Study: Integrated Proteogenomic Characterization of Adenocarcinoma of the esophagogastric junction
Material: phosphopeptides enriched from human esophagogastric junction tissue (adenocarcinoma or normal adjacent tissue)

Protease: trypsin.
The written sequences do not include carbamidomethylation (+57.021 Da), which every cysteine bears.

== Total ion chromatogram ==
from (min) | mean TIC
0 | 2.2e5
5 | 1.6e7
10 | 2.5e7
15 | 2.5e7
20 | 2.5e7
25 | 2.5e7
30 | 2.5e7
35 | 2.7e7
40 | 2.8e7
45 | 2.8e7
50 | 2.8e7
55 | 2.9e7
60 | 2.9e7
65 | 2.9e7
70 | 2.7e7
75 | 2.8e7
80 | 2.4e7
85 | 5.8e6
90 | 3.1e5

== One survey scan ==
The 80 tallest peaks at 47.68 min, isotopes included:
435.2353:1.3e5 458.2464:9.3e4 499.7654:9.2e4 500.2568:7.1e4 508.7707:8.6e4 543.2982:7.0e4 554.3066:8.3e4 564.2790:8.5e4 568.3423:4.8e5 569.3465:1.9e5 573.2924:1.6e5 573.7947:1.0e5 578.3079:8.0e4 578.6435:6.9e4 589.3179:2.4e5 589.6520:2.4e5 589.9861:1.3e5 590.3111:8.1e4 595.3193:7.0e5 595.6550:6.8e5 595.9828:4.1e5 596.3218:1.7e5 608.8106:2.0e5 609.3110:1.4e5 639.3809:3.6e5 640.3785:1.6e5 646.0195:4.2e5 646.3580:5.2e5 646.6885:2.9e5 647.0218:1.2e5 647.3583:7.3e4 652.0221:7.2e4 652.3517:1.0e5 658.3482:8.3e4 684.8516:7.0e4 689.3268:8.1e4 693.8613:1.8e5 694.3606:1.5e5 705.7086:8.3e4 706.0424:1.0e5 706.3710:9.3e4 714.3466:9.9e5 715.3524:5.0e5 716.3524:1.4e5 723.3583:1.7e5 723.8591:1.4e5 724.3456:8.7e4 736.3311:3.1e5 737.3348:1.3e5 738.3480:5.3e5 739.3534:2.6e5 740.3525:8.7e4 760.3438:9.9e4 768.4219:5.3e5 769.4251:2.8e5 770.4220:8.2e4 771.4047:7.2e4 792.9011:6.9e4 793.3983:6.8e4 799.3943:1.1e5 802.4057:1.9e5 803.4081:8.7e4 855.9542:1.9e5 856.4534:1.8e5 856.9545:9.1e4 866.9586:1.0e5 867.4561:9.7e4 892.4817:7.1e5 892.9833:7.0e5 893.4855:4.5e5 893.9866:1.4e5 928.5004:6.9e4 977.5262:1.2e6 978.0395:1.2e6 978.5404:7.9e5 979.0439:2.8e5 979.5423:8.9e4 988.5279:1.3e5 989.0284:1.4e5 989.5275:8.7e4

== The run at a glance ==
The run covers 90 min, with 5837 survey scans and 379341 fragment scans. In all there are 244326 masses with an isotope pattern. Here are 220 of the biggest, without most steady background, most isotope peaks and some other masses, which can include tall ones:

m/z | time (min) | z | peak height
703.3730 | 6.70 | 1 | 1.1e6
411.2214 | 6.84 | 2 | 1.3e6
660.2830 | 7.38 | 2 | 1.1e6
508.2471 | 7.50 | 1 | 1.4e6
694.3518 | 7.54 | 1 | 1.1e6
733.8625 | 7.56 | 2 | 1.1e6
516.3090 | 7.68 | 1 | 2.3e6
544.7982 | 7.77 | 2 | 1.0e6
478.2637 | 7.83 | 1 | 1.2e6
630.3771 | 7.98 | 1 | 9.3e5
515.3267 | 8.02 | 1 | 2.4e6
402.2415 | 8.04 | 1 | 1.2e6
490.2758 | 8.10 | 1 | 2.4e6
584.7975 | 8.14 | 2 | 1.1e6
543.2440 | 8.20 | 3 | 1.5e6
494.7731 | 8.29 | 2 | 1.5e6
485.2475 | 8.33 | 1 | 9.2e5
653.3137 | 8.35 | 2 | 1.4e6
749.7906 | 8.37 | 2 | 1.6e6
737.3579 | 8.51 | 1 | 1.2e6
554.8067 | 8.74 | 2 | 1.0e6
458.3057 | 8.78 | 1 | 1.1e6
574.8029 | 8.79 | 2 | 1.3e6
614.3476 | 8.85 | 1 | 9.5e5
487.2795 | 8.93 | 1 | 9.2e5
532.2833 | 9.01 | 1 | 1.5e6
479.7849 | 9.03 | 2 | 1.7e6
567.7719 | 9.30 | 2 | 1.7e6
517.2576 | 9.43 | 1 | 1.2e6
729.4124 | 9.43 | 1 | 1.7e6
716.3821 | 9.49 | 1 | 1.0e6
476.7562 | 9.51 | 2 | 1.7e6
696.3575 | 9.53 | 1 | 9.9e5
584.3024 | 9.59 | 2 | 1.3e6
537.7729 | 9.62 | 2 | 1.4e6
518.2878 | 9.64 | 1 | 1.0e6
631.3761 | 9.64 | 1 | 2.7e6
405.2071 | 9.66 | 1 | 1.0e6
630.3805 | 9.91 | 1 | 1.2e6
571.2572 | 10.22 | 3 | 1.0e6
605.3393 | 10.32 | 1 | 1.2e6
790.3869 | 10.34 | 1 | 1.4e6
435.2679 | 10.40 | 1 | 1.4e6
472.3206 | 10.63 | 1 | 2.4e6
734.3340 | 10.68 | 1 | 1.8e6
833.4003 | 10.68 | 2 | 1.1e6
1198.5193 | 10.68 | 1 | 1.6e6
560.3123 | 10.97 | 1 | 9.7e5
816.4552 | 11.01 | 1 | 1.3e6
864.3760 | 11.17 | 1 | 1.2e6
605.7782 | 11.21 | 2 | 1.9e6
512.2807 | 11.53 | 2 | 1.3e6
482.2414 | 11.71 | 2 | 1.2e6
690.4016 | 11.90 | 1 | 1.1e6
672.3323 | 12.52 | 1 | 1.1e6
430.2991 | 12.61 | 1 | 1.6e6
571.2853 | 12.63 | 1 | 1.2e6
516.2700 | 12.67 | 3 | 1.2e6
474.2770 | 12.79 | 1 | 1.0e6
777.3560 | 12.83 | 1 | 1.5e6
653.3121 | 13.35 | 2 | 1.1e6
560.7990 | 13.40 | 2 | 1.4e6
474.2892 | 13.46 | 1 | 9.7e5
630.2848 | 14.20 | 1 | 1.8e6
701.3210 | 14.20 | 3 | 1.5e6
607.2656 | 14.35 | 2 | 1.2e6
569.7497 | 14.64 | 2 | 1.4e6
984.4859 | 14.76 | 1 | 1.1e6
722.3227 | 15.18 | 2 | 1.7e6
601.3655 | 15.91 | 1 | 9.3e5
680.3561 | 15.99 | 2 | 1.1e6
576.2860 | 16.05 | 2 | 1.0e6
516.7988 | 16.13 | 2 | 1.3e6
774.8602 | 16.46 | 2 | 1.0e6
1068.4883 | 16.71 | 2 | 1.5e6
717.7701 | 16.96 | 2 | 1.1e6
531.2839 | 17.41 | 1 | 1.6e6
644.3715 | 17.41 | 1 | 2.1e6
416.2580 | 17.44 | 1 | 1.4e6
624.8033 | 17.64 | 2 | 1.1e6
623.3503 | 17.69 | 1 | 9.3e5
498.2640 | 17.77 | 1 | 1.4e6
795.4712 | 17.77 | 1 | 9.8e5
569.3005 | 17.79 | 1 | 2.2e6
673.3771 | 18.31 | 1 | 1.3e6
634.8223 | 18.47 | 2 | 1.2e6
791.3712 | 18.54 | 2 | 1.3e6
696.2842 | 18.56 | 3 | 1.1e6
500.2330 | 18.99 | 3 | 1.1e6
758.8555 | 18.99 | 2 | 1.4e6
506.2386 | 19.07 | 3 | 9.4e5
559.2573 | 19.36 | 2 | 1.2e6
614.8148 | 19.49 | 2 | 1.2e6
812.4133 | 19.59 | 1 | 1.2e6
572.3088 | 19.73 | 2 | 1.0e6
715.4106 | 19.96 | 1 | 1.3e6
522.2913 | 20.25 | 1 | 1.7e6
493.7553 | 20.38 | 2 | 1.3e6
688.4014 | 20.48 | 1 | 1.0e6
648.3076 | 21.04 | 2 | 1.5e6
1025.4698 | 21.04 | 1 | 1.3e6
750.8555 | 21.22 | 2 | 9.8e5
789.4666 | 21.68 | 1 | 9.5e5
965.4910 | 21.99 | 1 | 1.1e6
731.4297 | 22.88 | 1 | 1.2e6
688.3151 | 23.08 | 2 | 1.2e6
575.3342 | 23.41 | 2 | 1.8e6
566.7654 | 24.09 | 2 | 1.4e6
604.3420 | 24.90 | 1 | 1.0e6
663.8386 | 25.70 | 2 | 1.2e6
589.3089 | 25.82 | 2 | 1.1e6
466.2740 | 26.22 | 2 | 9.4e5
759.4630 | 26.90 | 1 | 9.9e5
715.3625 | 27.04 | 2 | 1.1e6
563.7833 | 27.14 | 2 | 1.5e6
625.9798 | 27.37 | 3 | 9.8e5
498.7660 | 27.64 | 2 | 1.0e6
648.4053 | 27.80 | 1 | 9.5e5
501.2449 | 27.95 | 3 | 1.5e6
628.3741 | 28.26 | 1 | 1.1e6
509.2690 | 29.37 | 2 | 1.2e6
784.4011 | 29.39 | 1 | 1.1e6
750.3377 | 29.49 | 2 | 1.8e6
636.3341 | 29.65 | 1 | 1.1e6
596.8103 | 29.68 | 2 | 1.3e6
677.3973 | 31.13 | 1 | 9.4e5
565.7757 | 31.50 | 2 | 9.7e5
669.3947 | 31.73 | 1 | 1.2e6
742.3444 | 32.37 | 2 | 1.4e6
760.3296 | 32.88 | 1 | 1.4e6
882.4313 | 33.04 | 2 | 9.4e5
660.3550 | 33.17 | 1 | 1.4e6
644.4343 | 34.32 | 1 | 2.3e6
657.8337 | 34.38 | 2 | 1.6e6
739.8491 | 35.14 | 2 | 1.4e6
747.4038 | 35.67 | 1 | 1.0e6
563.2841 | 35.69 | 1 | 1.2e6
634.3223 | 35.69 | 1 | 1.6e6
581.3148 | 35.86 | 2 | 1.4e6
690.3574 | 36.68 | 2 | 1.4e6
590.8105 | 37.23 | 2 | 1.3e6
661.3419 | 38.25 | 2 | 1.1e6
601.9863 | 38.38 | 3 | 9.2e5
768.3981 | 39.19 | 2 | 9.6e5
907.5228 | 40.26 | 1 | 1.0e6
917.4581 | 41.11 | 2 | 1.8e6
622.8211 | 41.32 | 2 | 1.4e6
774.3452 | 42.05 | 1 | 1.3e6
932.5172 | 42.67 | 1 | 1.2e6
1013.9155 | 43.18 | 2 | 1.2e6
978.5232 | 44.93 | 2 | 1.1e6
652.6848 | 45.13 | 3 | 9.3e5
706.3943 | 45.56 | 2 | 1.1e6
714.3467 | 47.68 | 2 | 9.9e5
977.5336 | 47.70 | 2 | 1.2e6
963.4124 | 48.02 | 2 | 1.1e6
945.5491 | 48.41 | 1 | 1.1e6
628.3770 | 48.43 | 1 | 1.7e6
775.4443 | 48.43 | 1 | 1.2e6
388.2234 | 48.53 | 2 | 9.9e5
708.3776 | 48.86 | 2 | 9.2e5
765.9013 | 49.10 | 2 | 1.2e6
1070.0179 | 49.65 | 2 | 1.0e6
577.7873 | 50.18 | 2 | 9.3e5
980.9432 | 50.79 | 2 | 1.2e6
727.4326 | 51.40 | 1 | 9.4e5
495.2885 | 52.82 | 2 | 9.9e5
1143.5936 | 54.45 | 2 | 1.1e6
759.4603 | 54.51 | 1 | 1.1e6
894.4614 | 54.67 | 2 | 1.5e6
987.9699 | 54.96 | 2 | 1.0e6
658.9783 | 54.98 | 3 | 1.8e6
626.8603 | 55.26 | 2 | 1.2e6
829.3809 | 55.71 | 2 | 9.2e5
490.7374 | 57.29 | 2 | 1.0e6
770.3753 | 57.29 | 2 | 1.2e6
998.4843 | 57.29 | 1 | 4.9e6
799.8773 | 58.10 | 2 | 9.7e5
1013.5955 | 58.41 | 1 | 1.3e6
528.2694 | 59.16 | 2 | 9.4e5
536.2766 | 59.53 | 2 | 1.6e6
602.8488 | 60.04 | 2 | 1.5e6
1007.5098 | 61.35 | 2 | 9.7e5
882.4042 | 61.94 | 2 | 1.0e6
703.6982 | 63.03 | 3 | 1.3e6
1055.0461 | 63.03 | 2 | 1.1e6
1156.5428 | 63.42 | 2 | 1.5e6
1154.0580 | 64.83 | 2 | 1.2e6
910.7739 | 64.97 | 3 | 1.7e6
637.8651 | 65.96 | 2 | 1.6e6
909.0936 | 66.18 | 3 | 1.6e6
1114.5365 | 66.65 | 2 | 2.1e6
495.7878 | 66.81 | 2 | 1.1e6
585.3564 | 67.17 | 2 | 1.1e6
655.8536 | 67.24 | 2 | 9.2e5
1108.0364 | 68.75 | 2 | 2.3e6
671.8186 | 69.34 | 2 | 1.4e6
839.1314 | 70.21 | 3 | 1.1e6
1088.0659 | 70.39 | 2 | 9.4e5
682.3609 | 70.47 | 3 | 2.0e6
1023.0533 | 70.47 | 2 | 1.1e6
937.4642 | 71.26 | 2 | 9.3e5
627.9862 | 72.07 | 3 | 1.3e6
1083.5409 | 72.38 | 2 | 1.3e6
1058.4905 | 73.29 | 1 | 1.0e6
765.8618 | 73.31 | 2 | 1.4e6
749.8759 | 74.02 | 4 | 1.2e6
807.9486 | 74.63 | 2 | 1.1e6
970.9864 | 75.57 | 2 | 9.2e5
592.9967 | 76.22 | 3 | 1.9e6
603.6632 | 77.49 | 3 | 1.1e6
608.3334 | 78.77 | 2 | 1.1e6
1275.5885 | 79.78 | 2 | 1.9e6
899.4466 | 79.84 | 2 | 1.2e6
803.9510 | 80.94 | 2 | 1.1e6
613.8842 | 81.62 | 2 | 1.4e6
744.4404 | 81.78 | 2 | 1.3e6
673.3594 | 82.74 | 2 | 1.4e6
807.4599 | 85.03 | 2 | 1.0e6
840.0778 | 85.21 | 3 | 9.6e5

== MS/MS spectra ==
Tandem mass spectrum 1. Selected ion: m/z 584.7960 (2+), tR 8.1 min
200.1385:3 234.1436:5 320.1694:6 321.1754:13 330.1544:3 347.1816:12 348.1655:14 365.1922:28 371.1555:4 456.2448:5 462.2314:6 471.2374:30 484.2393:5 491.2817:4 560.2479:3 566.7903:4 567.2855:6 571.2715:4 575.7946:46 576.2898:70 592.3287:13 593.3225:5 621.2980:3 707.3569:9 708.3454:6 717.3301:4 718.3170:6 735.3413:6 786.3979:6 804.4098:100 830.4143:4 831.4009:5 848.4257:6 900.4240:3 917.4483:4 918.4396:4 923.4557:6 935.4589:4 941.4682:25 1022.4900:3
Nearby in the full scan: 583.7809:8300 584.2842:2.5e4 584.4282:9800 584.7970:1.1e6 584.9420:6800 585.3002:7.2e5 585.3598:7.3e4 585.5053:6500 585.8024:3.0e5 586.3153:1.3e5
Peaks accounted for: 234.1436 (y2), 321.1754 (y3), 491.2817 (y5), 592.3287 (y6), 707.3569 (y7), 804.4098 (y8), 941.4682 (y9), 471.2374 (y9^2+), 365.1922 (b3), 735.3413 (b7), 848.4257 (b8), 935.4589 (b9), 1022.4900 (b10), 786.3979 (y8-H2O), 923.4557 (y9-H2O), 462.2314 (y9-H2O^2+), 347.1816 (b3-H2O), 348.1655 (b3-NH3), 560.2479 (b5-NH3), 717.3301 (b7-H2O), 718.3170 (b7-NH3), 830.4143 (b8-H2O), 831.4009 (b8-NH3), 917.4483 (b9-H2O), 200.1385 (a2), 575.7946 (p-H2O^2+), 576.2898 (p-NH3^2+), 371.1555 (internal-PDTG), 484.2393 (internal-PDTGI), 571.2715 (internal-PDTGIS)
Likeliest peptide: QVHPDTGISSK 0.99
Protein: Histone H2B type 3-B (H2BC26, Q8N257) (or a close relative)

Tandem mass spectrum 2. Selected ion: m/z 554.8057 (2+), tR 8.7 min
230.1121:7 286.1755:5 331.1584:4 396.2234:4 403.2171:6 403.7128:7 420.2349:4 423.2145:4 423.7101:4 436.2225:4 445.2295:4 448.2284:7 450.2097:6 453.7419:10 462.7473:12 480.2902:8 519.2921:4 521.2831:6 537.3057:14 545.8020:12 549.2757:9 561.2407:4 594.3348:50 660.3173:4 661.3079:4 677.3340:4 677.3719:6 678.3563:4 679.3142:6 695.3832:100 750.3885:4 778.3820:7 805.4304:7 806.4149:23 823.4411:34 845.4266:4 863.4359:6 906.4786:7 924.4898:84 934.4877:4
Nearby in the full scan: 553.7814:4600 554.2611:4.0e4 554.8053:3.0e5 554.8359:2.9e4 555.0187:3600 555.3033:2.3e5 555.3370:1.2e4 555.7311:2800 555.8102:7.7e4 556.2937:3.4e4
Peaks accounted for: 480.2902 (y4), 594.3348 (y6), 695.3832 (y7), 823.4411 (y8), 924.4898 (y9), 462.7473 (y9^2+), 519.2921 (y10^2+), 286.1755 (b3), 863.4359 (b9), 677.3719 (y7-H2O), 678.3563 (y7-NH3), 805.4304 (y8-H2O), 806.4149 (y8-NH3), 403.2171 (y8-H2O^2+), 403.7128 (y8-NH3^2+), 906.4786 (y9-H2O), 453.7419 (y9-H2O^2+), 396.2234 (b4-H2O), 845.4266 (b9-H2O), 423.2145 (b9-H2O^2+), 423.7101 (b9-NH3^2+), 545.8020 (p-H2O^2+), 230.1121 (internal-TQ), 331.1584 (internal-TQT)
Likeliest peptide: ALTQTGGPHVK 0.99
Protein: Filamin-A (FLNA, P21333)

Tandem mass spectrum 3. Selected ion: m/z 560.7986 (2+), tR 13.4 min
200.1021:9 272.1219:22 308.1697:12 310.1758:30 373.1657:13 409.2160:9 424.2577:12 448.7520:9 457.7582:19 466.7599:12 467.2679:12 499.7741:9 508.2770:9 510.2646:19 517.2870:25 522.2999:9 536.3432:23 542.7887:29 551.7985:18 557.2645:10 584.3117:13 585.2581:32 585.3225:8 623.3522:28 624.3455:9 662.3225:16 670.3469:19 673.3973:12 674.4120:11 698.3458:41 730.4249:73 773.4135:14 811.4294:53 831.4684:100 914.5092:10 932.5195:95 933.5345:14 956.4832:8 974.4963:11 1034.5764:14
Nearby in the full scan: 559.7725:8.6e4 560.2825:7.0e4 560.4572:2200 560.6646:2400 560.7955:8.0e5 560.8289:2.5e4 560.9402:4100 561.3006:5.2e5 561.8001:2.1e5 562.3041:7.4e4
Peaks accounted for: 310.1758 (y2), 536.3432 (y4), 673.3973 (y5), 730.4249 (y6), 831.4684 (y7), 932.5195 (y8), 466.7599 (y8^2+), 517.2870 (y9^2+), 585.2581 (b6), 698.3458 (b7), 811.4294 (b8), 974.4963 (b9), 914.5092 (y8-H2O), 457.7582 (y8-H2O^2+), 508.2770 (y9-H2O^2+), 272.1219 (b3-H2O), 956.4832 (b9-H2O), 557.2645 (a6), 670.3469 (a7), 551.7985 (p-H2O^2+), 308.1697 (internal-GHL), 409.2160 (internal-TGHL)
Likeliest peptide: STTTGHLIYK 0.99
Protein: Elongation factor 1-alpha 1 (EEF1A1, P68104) (or a close relative)

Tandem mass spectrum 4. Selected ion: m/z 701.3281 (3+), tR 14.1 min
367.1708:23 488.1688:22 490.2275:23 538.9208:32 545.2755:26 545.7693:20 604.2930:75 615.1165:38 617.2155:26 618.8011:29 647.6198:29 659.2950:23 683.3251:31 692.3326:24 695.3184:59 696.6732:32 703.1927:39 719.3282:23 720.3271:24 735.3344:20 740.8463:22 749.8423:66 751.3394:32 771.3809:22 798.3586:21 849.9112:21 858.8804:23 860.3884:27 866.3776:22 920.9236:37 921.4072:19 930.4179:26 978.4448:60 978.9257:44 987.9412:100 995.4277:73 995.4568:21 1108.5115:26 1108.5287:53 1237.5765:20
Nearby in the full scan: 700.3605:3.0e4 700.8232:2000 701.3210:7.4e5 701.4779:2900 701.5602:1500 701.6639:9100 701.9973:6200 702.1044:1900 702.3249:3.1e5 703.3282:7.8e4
Peaks accounted for: 604.2930 (y5), 719.3282 (y6), 995.4277 (y8), 1108.5115 (y9), 740.8463 (y12^2+), 930.4179 (y15^2+), 751.3394 (b6), 866.3776 (b7), 618.8011 (b10^2+), 692.3326 (b11^2+), 749.8423 (b12^2+), 920.9236 (b15^2+), 978.4448 (b16^2+), 921.4072 (y15-H2O^2+), 978.9257 (y16-NH3^2+), 367.1708 (b6-H2O^2+), 545.2755 (b9-H2O^2+), 545.7693 (b9-NH3^2+), 683.3251 (b11-H2O^2+), 798.3586 (b13-NH3^2+), 695.3184 (p-H2O^3+)
Likeliest peptide: KNNHQEDKIEFDNEVDK 0.99
Protein: Receptor-type tyrosine-protein phosphatase C (PTPRC, P08575)

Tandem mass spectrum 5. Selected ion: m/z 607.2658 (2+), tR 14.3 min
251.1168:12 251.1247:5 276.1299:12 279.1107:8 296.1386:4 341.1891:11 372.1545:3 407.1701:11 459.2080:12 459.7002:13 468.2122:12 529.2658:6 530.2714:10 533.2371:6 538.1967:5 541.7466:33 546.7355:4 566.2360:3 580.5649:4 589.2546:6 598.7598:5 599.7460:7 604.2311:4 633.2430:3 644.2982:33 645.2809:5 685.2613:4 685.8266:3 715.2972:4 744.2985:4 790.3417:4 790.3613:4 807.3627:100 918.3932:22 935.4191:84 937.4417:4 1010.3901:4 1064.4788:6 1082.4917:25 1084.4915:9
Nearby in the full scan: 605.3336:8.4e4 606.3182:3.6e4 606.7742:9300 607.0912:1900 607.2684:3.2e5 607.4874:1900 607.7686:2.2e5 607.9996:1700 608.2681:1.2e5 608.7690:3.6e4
Peaks accounted for: 341.1891 (y3), 529.2658 (y5), 644.2982 (y6), 807.3627 (y7), 935.4191 (y8), 468.2122 (y8^2+), 1082.4917 (y9), 541.7466 (y9^2+), 279.1107 (b2), 407.1701 (b3), 685.2613 (b5), 1010.3901 (b8), 790.3417 (y7-NH3), 918.3932 (y8-NH3), 459.2080 (y8-H2O^2+), 459.7002 (y8-NH3^2+), 1064.4788 (y9-H2O), 533.2371 (y9-NH3^2+), 251.1247 (a2), 598.7598 (p-NH3^2+)
Likeliest peptide: MFQYDSTHGK 0.99
Protein: Glyceraldehyde-3-phosphate dehydrogenase (GAPDH, P04406)

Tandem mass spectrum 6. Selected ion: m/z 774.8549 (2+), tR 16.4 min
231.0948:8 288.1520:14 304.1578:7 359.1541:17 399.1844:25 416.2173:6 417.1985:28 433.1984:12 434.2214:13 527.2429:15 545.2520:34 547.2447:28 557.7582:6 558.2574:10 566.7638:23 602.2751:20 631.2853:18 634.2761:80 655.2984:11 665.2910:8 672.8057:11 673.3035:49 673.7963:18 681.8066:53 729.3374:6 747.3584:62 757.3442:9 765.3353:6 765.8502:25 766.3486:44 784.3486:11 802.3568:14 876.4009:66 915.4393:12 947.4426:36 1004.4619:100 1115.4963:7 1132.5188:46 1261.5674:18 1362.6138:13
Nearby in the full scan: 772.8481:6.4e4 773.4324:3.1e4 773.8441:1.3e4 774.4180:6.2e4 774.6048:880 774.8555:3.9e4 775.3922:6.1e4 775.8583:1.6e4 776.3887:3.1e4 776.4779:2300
Peaks accounted for: 304.1578 (y2), 433.1984 (y3), 547.2447 (y4), 634.2761 (y5), 747.3584 (y6), 876.4009 (y7), 947.4426 (y8), 1004.4619 (y9), 1132.5188 (y10), 566.7638 (y10^2+), 1261.5674 (y11), 631.2853 (y11^2+), 1362.6138 (y12), 681.8066 (y12^2+), 288.1520 (b3), 417.1985 (b4), 545.2520 (b5), 602.2751 (b6), 673.3035 (b7), 802.3568 (b8), 915.4393 (b9), 1115.4963 (y10-NH3), 557.7582 (y10-H2O^2+), 558.2574 (y10-NH3^2+), 672.8057 (y12-H2O^2+), 399.1844 (b4-H2O), 527.2429 (b5-H2O), 655.2984 (b7-H2O), 784.3486 (b8-H2O), 765.8502 (p-H2O^2+), 766.3486 (p-NH3^2+), 231.0948 (internal-TE), 359.1541 (internal-TEQ)
Likeliest peptide: SVTEQGAELSNEER 0.99
Protein: 14-3-3 protein zeta/delta (YWHAZ, P63104)

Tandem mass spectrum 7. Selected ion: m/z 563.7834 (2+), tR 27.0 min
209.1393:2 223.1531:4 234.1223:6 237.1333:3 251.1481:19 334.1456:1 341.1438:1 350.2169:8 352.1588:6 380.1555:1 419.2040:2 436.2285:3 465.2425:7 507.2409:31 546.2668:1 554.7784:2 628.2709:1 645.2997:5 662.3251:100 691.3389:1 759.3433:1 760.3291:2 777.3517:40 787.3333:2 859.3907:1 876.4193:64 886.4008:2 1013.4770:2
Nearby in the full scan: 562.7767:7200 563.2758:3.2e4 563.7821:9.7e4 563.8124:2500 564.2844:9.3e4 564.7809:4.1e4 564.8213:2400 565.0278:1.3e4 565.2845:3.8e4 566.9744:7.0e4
Peaks accounted for: 436.2285 (y3), 662.3251 (y5), 777.3517 (y6), 876.4193 (y7), 1013.4770 (y8), 507.2409 (y8^2+), 251.1481 (b2), 350.2169 (b3), 465.2425 (b4), 691.3389 (b6), 419.2040 (y3-NH3), 645.2997 (y5-NH3), 759.3433 (y6-H2O), 760.3291 (y6-NH3), 859.3907 (y7-NH3), 223.1531 (a2), 554.7784 (p-H2O^2+), 209.1393 (internal-HV-CO), 237.1333 (internal-HV), 341.1438 (internal-PEN), 352.1588 (internal-HVD)
Likeliest peptide: LHVDPENFR 0.99
Protein: Hemoglobin subunit beta (HBB, P68871) (or a close relative)

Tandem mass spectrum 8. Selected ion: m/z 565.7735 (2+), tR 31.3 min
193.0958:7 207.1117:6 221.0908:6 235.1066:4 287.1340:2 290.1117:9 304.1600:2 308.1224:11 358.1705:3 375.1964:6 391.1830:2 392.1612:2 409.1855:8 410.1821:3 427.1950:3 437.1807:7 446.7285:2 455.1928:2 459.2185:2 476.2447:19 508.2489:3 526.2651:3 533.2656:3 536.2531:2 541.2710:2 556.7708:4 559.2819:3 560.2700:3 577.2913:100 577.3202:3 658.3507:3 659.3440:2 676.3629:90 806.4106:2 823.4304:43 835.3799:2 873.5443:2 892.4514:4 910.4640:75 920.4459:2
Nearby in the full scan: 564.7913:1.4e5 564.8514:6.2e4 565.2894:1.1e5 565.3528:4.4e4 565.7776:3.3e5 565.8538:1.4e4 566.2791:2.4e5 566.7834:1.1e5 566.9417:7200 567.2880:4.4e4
Peaks accounted for: 304.1600 (y2), 375.1964 (y3), 476.2447 (y4), 577.2913 (y5), 676.3629 (y6), 823.4304 (y7), 910.4640 (y8), 221.0908 (b2), 308.1224 (b3), 455.1928 (b4), 287.1340 (y2-NH3), 358.1705 (y3-NH3), 459.2185 (y4-NH3), 559.2819 (y5-H2O), 560.2700 (y5-NH3), 658.3507 (y6-H2O), 806.4106 (y7-NH3), 892.4514 (y8-H2O), 446.7285 (y8-H2O^2+), 290.1117 (b3-H2O), 437.1807 (b4-H2O), 536.2531 (b5-H2O), 193.0958 (a2), 427.1950 (a4), 556.7708 (p-H2O^2+), 207.1117 (internal-SF-CO), 235.1066 (internal-SF)
Likeliest peptide: GYSFVTTAER 0.99
Protein: Actin, gamma-enteric smooth muscle (ACTG2, P63267) (or a close relative)

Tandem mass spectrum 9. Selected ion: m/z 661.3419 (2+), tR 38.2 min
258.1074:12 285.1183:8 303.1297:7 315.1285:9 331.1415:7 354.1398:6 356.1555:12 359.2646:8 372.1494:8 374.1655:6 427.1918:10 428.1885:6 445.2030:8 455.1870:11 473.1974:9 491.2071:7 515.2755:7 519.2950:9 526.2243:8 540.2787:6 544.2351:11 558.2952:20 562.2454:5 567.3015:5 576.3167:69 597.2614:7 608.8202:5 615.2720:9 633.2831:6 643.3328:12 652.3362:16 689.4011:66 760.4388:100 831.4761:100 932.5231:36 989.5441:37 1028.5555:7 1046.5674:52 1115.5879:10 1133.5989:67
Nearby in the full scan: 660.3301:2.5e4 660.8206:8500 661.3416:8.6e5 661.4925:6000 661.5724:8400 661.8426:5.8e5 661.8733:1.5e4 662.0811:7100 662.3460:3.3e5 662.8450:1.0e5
Peaks accounted for: 359.2646 (y3), 519.2950 (y4), 576.3167 (y5), 689.4011 (y6), 760.4388 (y7), 831.4761 (y8), 932.5231 (y9), 989.5441 (y10), 1046.5674 (y11), 1133.5989 (y12), 567.3015 (y12^2+), 491.2071 (b6), 562.2454 (b7), 633.2831 (b8), 1028.5555 (y11-H2O), 515.2755 (y11-NH3^2+), 1115.5879 (y12-H2O), 558.2952 (y12-H2O^2+), 608.8202 (y13-H2O^2+), 258.1074 (b3-H2O), 315.1285 (b4-H2O), 372.1494 (b5-H2O), 473.1974 (b6-H2O), 544.2351 (b7-H2O), 615.2720 (b8-H2O), 652.3362 (p-H2O^2+), 303.1297 (internal-TSGG), 331.1415 (internal-LGC)
Likeliest peptide: STSGGTAALGCLVK 0.99
Protein: Immunoglobulin gamma-1 heavy chain (P0DOX5) (or a close relative)

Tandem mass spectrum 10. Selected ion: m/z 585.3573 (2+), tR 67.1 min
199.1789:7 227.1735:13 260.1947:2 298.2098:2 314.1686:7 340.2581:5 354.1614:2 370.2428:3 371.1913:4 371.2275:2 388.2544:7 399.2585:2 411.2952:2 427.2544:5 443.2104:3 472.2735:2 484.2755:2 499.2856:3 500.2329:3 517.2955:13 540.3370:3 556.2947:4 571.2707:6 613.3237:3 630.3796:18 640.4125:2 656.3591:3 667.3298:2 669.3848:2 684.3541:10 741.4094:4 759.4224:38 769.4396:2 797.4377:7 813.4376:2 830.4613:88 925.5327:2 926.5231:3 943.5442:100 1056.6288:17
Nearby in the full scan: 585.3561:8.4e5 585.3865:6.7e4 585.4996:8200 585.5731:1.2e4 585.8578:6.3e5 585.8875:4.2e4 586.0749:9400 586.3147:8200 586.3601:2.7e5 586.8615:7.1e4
Peaks accounted for: 260.1947 (y2), 388.2544 (y3), 517.2955 (y4), 630.3796 (y5), 759.4224 (y6), 830.4613 (y7), 943.5442 (y8), 472.2735 (y8^2+), 1056.6288 (y9), 227.1735 (b2), 340.2581 (b3), 411.2952 (b4), 540.3370 (b5), 370.2428 (y3-H2O), 371.2275 (y3-NH3), 499.2856 (y4-H2O), 741.4094 (y6-H2O), 813.4376 (y7-NH3), 925.5327 (y8-H2O), 926.5231 (y8-NH3), 199.1789 (a2), 298.2098 (internal-LLA), 314.1686 (internal-LAE), 371.1913 (internal-LEQ), 427.2544 (internal-LLAE), 443.2104 (internal-AELE), 484.2755 (internal-LEQL), 500.2329 (internal-ELEQ)
Likeliest peptide: ILLAELEQLK 0.99
Protein: Vimentin (VIM, P08670)

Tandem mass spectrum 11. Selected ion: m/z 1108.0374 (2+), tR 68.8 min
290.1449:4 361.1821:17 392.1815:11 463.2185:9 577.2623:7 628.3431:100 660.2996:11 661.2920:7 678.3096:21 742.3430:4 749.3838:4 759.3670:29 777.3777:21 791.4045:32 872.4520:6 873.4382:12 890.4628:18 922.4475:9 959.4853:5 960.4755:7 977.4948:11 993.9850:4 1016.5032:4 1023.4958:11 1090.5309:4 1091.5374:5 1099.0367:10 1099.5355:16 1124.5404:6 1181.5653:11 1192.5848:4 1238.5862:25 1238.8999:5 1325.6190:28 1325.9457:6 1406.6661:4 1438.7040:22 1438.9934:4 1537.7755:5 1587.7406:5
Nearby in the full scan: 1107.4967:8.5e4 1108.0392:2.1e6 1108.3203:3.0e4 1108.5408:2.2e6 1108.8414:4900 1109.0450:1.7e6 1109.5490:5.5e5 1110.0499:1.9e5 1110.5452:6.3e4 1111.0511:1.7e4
Peaks accounted for: 290.1449 (y2), 361.1821 (y3), 628.3431 (y6), 791.4045 (y7), 922.4475 (y8), 1023.4958 (y9), 1124.5404 (y10), 1181.5653 (y11), 1238.5862 (y12), 1325.6190 (y13), 1438.7040 (y14), 1537.7755 (y15), 993.9850 (y19^2+), 392.1815 (b3), 463.2185 (b4), 577.2623 (b5), 678.3096 (b6), 777.3777 (b7), 890.4628 (b8), 977.4948 (b9), 1091.5374 (b11), 1192.5848 (b12), 1587.7406 (b15), 660.2996 (b6-H2O), 759.3670 (b7-H2O), 872.4520 (b8-H2O), 873.4382 (b8-NH3), 959.4853 (b9-H2O), 960.4755 (b9-NH3), 1016.5032 (b10-H2O), 1406.6661 (b14-H2O), 749.3838 (a7), 1099.0367 (p-H2O^2+), 1099.5355 (p-NH3^2+)
Likeliest peptide: DLYANTVLSGGTTMYPGIADR 0.99
Protein: Actin, cytoplasmic 1 (ACTB, P60709) (or a close relative)

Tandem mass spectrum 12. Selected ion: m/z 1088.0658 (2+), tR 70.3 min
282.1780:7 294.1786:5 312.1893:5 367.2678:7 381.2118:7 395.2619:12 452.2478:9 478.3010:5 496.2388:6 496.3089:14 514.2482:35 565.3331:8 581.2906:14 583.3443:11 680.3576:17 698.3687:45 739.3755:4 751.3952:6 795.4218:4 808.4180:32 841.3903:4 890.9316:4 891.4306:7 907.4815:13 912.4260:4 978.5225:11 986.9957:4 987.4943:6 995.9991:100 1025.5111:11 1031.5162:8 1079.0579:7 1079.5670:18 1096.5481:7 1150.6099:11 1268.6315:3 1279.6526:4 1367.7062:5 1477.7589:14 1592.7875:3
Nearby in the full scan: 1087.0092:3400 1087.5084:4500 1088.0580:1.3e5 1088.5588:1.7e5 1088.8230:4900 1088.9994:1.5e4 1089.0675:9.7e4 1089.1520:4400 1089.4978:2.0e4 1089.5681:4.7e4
Peaks accounted for: 294.1786 (y2), 381.2118 (y3), 452.2478 (y4), 581.2906 (y5), 680.3576 (y6), 751.3952 (y7), 808.4180 (y8), 907.4815 (y9), 978.5225 (y10), 1079.5670 (y11), 1150.6099 (y12), 1279.6526 (y13), 1477.7589 (y15), 739.3755 (y15^2+), 1592.7875 (y16), 890.9316 (y18^2+), 995.9991 (y20^2+), 1031.5162 (y21^2+), 282.1780 (b3), 395.2619 (b4), 496.3089 (b5), 583.3443 (b6), 698.3687 (b7), 795.4218 (b8), 1025.5111 (b10), 1096.5481 (b11), 1268.6315 (b13), 1367.7062 (b14), 986.9957 (y20-H2O^2+), 987.4943 (y20-NH3^2+), 478.3010 (b5-H2O), 565.3331 (b6-H2O), 367.2678 (a4), 1079.0579 (p-H2O^2+), 312.1893 (internal-PIT), 514.2482 (internal-PITSD), 891.4306 (y18^2+ 13C)
Likeliest peptide: LAPITSDPTEATAVGAVEASFK 0.99
Protein: Pyruvate kinase PKM (PKM, P14618)

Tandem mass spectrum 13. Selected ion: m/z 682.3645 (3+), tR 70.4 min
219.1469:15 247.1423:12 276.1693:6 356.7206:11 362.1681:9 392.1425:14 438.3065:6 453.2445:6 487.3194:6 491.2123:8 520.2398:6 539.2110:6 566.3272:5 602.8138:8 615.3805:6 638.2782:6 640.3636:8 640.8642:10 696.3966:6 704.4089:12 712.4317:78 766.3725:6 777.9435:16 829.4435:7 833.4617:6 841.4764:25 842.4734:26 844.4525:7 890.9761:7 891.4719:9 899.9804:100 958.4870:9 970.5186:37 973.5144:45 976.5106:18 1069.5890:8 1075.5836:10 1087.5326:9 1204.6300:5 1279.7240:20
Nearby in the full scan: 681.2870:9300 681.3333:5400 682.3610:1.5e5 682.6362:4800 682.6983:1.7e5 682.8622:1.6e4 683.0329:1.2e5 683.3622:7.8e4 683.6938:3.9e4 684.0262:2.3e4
Peaks accounted for: 487.3194 (y4), 615.3805 (y5), 712.4317 (y6), 356.7206 (y6^2+), 841.4764 (y7), 970.5186 (y8), 1069.5890 (y9), 1279.7240 (y11), 640.3636 (y11^2+), 704.4089 (y12^2+), 777.9435 (y13^2+), 842.4734 (y14^2+), 899.9804 (y15^2+), 973.5144 (y16^2+), 247.1423 (b2), 362.1681 (b3), 491.2123 (b4), 638.2782 (b5), 766.3725 (b6), 976.5106 (b8), 1075.5836 (b9), 1204.6300 (b10), 602.8138 (b10^2+), 833.4617 (y14-H2O^2+), 890.9761 (y15-H2O^2+), 891.4719 (y15-NH3^2+), 219.1469 (a2), 276.1693 (internal-FK), 392.1425 (internal-FDE), 438.3065 (internal-KPLV), 453.2445 (internal-PQNL), 520.2398 (internal-DEFK), 539.2110 (internal-FDEF), 566.3272 (internal-PQNLI), 640.8642 (y11^2+ 13C)
Likeliest peptide: VFDEFKPLVEEPQNLIK 0.99
Protein: Albumin (ALB, P02768)

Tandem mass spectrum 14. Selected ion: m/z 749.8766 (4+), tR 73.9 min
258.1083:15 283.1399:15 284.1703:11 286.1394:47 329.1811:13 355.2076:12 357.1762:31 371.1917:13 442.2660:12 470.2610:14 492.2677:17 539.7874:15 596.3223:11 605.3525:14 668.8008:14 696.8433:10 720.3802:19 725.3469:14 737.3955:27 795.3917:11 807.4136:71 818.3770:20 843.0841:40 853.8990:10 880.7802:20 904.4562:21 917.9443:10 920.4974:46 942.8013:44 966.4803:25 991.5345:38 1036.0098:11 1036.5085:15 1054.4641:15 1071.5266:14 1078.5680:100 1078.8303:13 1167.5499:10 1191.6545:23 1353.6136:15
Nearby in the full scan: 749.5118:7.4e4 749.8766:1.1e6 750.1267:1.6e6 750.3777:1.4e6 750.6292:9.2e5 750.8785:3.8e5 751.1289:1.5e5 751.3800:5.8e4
Peaks accounted for: 284.1703 (y2), 355.2076 (y3), 492.2677 (y4), 605.3525 (y5), 720.3802 (y6), 807.4136 (y7), 920.4974 (y8), 991.5345 (y9), 1078.5680 (y10), 539.7874 (y10^2+), 1191.6545 (y11), 737.3955 (y14^2+), 917.9443 (y17^2+), 1036.0098 (y19^2+), 1071.5266 (y20^2+), 843.0841 (y24^3+), 880.7802 (y25^3+), 904.4562 (y26^3+), 942.8013 (y27^3+), 966.4803 (y28^3+), 286.1394 (b3), 357.1762 (b4), 470.2610 (b5), 696.8433 (b14^2+), 329.1811 (a4), 442.2660 (a5), 258.1083 (internal-ADA), 283.1399 (internal-PNA), 371.1917 (internal-ADAL), 1036.5085 (y19^2+ 13C)
Likeliest peptide: VADALTNAVAHVDDMPNALSALSDLHAHK 0.99
Protein: Hemoglobin subunit alpha (HBA1, P69905) (or a close relative)

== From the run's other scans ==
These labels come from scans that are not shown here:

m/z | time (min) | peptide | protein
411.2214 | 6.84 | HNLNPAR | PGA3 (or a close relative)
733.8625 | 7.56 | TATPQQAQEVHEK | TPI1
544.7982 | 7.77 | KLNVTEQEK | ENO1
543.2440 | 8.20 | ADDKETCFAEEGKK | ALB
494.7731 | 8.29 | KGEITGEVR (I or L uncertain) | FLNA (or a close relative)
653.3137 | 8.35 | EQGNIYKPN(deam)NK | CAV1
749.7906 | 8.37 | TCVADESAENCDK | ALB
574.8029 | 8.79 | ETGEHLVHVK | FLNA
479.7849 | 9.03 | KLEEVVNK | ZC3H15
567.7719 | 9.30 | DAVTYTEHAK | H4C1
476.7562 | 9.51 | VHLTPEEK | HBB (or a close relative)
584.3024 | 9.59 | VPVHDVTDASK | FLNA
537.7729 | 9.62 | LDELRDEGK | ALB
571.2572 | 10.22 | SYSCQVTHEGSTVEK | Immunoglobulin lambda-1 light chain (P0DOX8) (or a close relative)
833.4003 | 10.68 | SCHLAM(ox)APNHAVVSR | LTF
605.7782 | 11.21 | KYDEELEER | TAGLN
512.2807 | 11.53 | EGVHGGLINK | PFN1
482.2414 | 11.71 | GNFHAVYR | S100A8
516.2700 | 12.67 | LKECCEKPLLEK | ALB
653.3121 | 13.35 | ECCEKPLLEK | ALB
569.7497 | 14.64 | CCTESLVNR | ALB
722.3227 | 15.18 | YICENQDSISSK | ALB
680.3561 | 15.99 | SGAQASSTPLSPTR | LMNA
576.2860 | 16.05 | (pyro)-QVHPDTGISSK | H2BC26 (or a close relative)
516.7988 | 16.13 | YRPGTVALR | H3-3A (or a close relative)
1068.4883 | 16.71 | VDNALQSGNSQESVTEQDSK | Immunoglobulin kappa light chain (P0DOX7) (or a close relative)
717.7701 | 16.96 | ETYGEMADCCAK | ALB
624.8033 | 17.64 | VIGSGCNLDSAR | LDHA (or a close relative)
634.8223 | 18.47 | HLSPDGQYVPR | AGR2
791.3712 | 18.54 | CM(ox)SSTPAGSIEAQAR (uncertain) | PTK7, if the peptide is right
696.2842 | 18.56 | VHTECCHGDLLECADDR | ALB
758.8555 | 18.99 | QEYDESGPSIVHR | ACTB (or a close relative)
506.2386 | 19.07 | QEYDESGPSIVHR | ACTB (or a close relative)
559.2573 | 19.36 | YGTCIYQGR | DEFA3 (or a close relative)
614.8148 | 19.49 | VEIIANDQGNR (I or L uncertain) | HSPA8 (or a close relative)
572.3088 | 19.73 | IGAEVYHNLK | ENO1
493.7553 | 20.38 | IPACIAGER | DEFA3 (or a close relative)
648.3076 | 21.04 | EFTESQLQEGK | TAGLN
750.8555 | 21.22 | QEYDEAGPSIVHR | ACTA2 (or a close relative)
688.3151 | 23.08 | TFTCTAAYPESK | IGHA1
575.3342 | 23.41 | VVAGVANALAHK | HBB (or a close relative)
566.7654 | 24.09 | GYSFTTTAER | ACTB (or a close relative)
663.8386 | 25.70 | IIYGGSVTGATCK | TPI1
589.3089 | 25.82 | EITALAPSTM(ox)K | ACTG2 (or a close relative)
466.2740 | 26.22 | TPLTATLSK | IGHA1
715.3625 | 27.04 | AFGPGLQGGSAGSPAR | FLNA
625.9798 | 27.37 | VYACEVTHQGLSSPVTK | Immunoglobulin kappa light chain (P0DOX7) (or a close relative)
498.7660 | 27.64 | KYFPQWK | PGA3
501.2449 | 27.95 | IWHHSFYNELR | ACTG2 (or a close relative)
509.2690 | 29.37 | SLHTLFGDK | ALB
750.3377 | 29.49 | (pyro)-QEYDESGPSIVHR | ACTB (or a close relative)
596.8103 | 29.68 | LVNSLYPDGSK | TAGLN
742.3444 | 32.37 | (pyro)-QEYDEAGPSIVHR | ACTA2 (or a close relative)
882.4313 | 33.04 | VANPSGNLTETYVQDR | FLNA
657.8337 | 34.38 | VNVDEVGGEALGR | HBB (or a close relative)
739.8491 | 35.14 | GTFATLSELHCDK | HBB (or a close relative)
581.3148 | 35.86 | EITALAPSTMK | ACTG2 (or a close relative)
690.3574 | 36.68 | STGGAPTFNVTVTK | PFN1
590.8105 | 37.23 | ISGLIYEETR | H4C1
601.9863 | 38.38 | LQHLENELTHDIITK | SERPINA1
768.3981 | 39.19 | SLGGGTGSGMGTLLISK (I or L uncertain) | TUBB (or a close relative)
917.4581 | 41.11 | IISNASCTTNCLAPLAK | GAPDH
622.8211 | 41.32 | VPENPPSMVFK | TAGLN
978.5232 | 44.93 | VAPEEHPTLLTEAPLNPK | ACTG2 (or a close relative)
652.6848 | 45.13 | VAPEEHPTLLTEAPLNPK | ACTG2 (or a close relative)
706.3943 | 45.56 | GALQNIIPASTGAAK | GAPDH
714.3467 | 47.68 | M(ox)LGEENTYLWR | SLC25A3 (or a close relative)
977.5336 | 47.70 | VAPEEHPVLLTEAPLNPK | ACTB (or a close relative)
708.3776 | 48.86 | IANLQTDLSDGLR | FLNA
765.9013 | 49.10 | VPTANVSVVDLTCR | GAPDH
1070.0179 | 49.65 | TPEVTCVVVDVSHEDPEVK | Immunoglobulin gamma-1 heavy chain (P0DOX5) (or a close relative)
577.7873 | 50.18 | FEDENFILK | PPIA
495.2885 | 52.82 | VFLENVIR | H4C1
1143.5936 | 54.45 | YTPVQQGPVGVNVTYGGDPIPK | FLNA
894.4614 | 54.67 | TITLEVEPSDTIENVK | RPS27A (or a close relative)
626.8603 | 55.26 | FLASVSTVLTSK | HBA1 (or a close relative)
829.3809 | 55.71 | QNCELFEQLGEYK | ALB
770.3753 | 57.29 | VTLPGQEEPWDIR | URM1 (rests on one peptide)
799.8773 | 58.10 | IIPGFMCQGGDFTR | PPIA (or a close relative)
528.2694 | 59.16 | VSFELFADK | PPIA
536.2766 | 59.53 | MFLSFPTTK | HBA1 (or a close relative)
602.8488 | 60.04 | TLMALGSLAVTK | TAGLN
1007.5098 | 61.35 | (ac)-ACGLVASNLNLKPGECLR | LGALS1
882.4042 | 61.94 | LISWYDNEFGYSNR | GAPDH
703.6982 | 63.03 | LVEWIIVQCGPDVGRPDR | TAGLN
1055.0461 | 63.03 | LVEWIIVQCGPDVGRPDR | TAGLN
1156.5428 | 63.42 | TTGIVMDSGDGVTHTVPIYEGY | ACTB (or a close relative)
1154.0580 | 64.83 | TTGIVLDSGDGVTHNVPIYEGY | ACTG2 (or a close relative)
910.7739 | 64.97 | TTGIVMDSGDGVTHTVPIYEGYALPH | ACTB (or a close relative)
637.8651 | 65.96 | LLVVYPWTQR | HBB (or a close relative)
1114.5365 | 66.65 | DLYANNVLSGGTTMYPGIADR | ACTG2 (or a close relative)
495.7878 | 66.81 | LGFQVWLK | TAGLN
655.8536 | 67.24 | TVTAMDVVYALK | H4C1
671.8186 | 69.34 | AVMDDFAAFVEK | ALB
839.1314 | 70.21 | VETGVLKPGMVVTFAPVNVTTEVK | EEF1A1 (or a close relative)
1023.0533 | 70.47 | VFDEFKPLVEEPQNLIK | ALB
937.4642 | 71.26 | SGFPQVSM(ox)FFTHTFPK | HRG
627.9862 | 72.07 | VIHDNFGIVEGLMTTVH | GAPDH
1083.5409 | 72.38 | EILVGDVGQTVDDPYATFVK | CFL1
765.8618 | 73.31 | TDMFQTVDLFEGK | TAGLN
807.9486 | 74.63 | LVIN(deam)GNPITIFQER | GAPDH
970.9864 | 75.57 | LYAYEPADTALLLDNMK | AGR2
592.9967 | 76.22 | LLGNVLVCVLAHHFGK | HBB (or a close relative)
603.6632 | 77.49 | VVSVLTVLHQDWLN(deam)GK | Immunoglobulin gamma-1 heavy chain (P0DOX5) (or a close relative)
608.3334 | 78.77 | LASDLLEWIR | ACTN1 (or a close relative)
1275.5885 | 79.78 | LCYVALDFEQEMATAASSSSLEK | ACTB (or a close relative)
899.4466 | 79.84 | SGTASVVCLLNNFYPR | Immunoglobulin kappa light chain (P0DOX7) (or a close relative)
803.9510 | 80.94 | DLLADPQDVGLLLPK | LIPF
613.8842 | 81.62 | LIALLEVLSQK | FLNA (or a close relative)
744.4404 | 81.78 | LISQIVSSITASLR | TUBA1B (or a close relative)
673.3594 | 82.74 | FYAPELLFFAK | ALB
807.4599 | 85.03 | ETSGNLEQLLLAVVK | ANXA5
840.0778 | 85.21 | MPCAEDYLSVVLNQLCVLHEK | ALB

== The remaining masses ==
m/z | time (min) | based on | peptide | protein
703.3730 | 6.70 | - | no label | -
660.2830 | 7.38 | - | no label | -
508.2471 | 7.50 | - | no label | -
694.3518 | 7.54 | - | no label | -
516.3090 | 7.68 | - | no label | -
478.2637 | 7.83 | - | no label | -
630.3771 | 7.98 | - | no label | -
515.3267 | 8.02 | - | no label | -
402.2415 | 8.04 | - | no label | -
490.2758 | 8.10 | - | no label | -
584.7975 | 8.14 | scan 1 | QVHPDTGISSK | H2BC26 (or a close relative)
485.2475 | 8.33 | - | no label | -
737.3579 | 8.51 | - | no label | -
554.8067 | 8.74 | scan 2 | ALTQTGGPHVK | FLNA
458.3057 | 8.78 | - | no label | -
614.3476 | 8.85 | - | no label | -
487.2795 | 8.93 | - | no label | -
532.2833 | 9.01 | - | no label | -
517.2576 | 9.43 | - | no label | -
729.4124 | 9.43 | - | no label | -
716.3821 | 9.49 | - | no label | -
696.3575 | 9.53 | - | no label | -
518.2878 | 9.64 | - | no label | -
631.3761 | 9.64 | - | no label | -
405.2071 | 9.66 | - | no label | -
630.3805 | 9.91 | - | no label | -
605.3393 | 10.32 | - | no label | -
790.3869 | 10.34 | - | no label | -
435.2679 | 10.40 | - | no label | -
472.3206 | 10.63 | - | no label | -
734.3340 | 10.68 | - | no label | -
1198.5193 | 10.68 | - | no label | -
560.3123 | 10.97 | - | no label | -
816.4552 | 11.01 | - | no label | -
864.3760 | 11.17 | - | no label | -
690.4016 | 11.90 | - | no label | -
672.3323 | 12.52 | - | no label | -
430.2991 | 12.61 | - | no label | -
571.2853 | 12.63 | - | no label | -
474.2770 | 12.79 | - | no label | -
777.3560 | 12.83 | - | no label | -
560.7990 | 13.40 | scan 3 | STTTGHLIYK | EEF1A1 (or a close relative)
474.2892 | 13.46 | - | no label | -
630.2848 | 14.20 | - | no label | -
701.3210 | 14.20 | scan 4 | KNNHQEDKIEFDNEVDK | PTPRC
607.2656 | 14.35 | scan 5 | MFQYDSTHGK | GAPDH
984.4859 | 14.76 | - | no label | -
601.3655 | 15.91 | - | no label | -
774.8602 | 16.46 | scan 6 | SVTEQGAELSNEER | YWHAZ
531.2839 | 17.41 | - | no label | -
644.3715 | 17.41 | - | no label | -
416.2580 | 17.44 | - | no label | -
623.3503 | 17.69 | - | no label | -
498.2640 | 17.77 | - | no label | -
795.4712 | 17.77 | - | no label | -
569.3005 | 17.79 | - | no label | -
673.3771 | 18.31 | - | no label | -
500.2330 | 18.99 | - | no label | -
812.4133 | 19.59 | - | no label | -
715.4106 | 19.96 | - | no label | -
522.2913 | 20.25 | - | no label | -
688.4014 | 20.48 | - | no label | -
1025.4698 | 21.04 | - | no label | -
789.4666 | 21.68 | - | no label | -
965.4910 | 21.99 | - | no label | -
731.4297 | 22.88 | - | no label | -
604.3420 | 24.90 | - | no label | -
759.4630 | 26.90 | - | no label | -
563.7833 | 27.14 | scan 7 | LHVDPENFR | HBB (or a close relative)
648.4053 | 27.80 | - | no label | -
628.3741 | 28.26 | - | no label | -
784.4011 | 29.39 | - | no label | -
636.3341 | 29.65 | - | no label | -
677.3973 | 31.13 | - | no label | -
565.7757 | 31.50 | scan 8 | GYSFVTTAER | ACTG2 (or a close relative)
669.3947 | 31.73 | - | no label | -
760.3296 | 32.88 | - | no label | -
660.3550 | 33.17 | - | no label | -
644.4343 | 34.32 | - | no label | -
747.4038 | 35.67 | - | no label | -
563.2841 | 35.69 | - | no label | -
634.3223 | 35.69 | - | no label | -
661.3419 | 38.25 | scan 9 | STSGGTAALGCLVK | Immunoglobulin gamma-1 heavy chain (P0DOX5) (or a close relative)
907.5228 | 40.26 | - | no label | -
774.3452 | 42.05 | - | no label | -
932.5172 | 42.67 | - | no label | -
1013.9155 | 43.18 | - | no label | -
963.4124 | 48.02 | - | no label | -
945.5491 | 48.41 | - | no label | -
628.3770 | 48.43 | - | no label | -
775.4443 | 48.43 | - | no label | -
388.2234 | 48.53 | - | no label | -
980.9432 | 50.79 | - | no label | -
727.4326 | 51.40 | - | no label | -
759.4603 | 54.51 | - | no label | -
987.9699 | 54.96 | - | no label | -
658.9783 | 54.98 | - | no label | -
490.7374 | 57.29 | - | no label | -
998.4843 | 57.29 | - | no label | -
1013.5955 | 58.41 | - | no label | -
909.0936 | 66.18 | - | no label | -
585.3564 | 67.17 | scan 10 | ILLAELEQLK | VIM
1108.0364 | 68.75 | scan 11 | DLYANTVLSGGTTMYPGIADR | ACTB (or a close relative)
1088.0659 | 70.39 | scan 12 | LAPITSDPTEATAVGAVEASFK | PKM
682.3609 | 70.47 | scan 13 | VFDEFKPLVEEPQNLIK | ALB
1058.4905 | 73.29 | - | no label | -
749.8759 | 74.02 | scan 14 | VADALTNAVAHVDDMPNALSALSDLHAHK | HBA1 (or a close relative)

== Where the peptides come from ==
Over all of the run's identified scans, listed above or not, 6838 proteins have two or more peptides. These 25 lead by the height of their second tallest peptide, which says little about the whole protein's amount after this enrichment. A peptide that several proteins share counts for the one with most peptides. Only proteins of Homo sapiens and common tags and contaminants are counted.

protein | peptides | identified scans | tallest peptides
Actin, gamma-enteric smooth muscle (ACTG2, P63267) | 163 | 1476 | 2.1e6 2.1e6 1.9e6
Actin, cytoplasmic 1 (ACTB, P60709) | 102 | 1100 | 2.3e6 1.9e6 1.8e6
Hemoglobin subunit beta (HBB, P68871) | 47 | 659 | 2.2e6 1.9e6 1.8e6
Albumin (ALB, P02768) | 158 | 1253 | 2.0e6 1.7e6 1.6e6
Transgelin (TAGLN, Q01995) | 40 | 382 | 1.9e6 1.5e6 1.5e6
Filamin-A (FLNA, P21333) | 362 | 2179 | 1.5e6 1.4e6 1.4e6
Hemoglobin subunit alpha (HBA1, P69905) | 84 | 863 | 1.6e6 1.4e6 1.4e6
Glyceraldehyde-3-phosphate dehydrogenase (GAPDH, P04406) | 78 | 610 | 1.8e6 1.3e6 1.2e6
Profilin-1 (PFN1, P07737) | 33 | 225 | 1.4e6 1.3e6 8.8e5
Histone H4 (H4C1, P62805) | 11 | 93 | 1.7e6 1.3e6 9.9e5
Immunoglobulin kappa light chain (P0DOX7) | 29 | 287 | 1.5e6 1.2e6 9.8e5
Ubiquitin-ribosomal protein eS31 fusion protein (RPS27A, P62979) | 10 | 73 | 1.5e6 1.2e6 9.8e5
Neutrophil defensin 3 (DEFA3, P59666) (or a close relative) | 7 | 34 | 1.3e6 1.2e6 5.3e5
Alpha-actinin-1 (ACTN1, P12814) | 105 | 572 | 1.2e6 1.1e6 8.9e5
Immunoglobulin gamma-1 heavy chain (P0DOX5) | 51 | 370 | 1.1e6 1.1e6 1.0e6
Elongation factor 1-alpha 1 (EEF1A1, P68104) (or a close relative) | 63 | 358 | 1.4e6 1.1e6 1.1e6
Triosephosphate isomerase (TPI1, P60174) | 36 | 240 | 1.2e6 1.1e6 9.8e5
Pepsin A-3 (PGA3, P0DJD8) | 5 | 70 | 1.3e6 1.1e6 1.0e6
Histone H2B type 3-B (H2BC26, Q8N257) (or a close relative) | 13 | 63 | 1.1e6 1.1e6 5.9e5
Alpha-enolase (ENO1, P06733) | 47 | 295 | 1.0e6 1.0e6 8.7e5
14-3-3 protein zeta/delta (YWHAZ, P63104) | 29 | 197 | 1.7e6 1.0e6 1.0e6
Protein S100-A8 (S100A8, P05109) | 13 | 64 | 1.2e6 1.0e6 7.8e5
L-lactate dehydrogenase A chain (LDHA, P00338) | 41 | 215 | 1.1e6 9.9e5 8.5e5
Immunoglobulin heavy constant alpha 1 (IGHA1, P01876) | 49 | 316 | 1.2e6 9.4e5 7.4e5
Peptidyl-prolyl cis-trans isomerase A (PPIA, P62937) | 23 | 166 | 9.7e5 9.4e5 9.3e5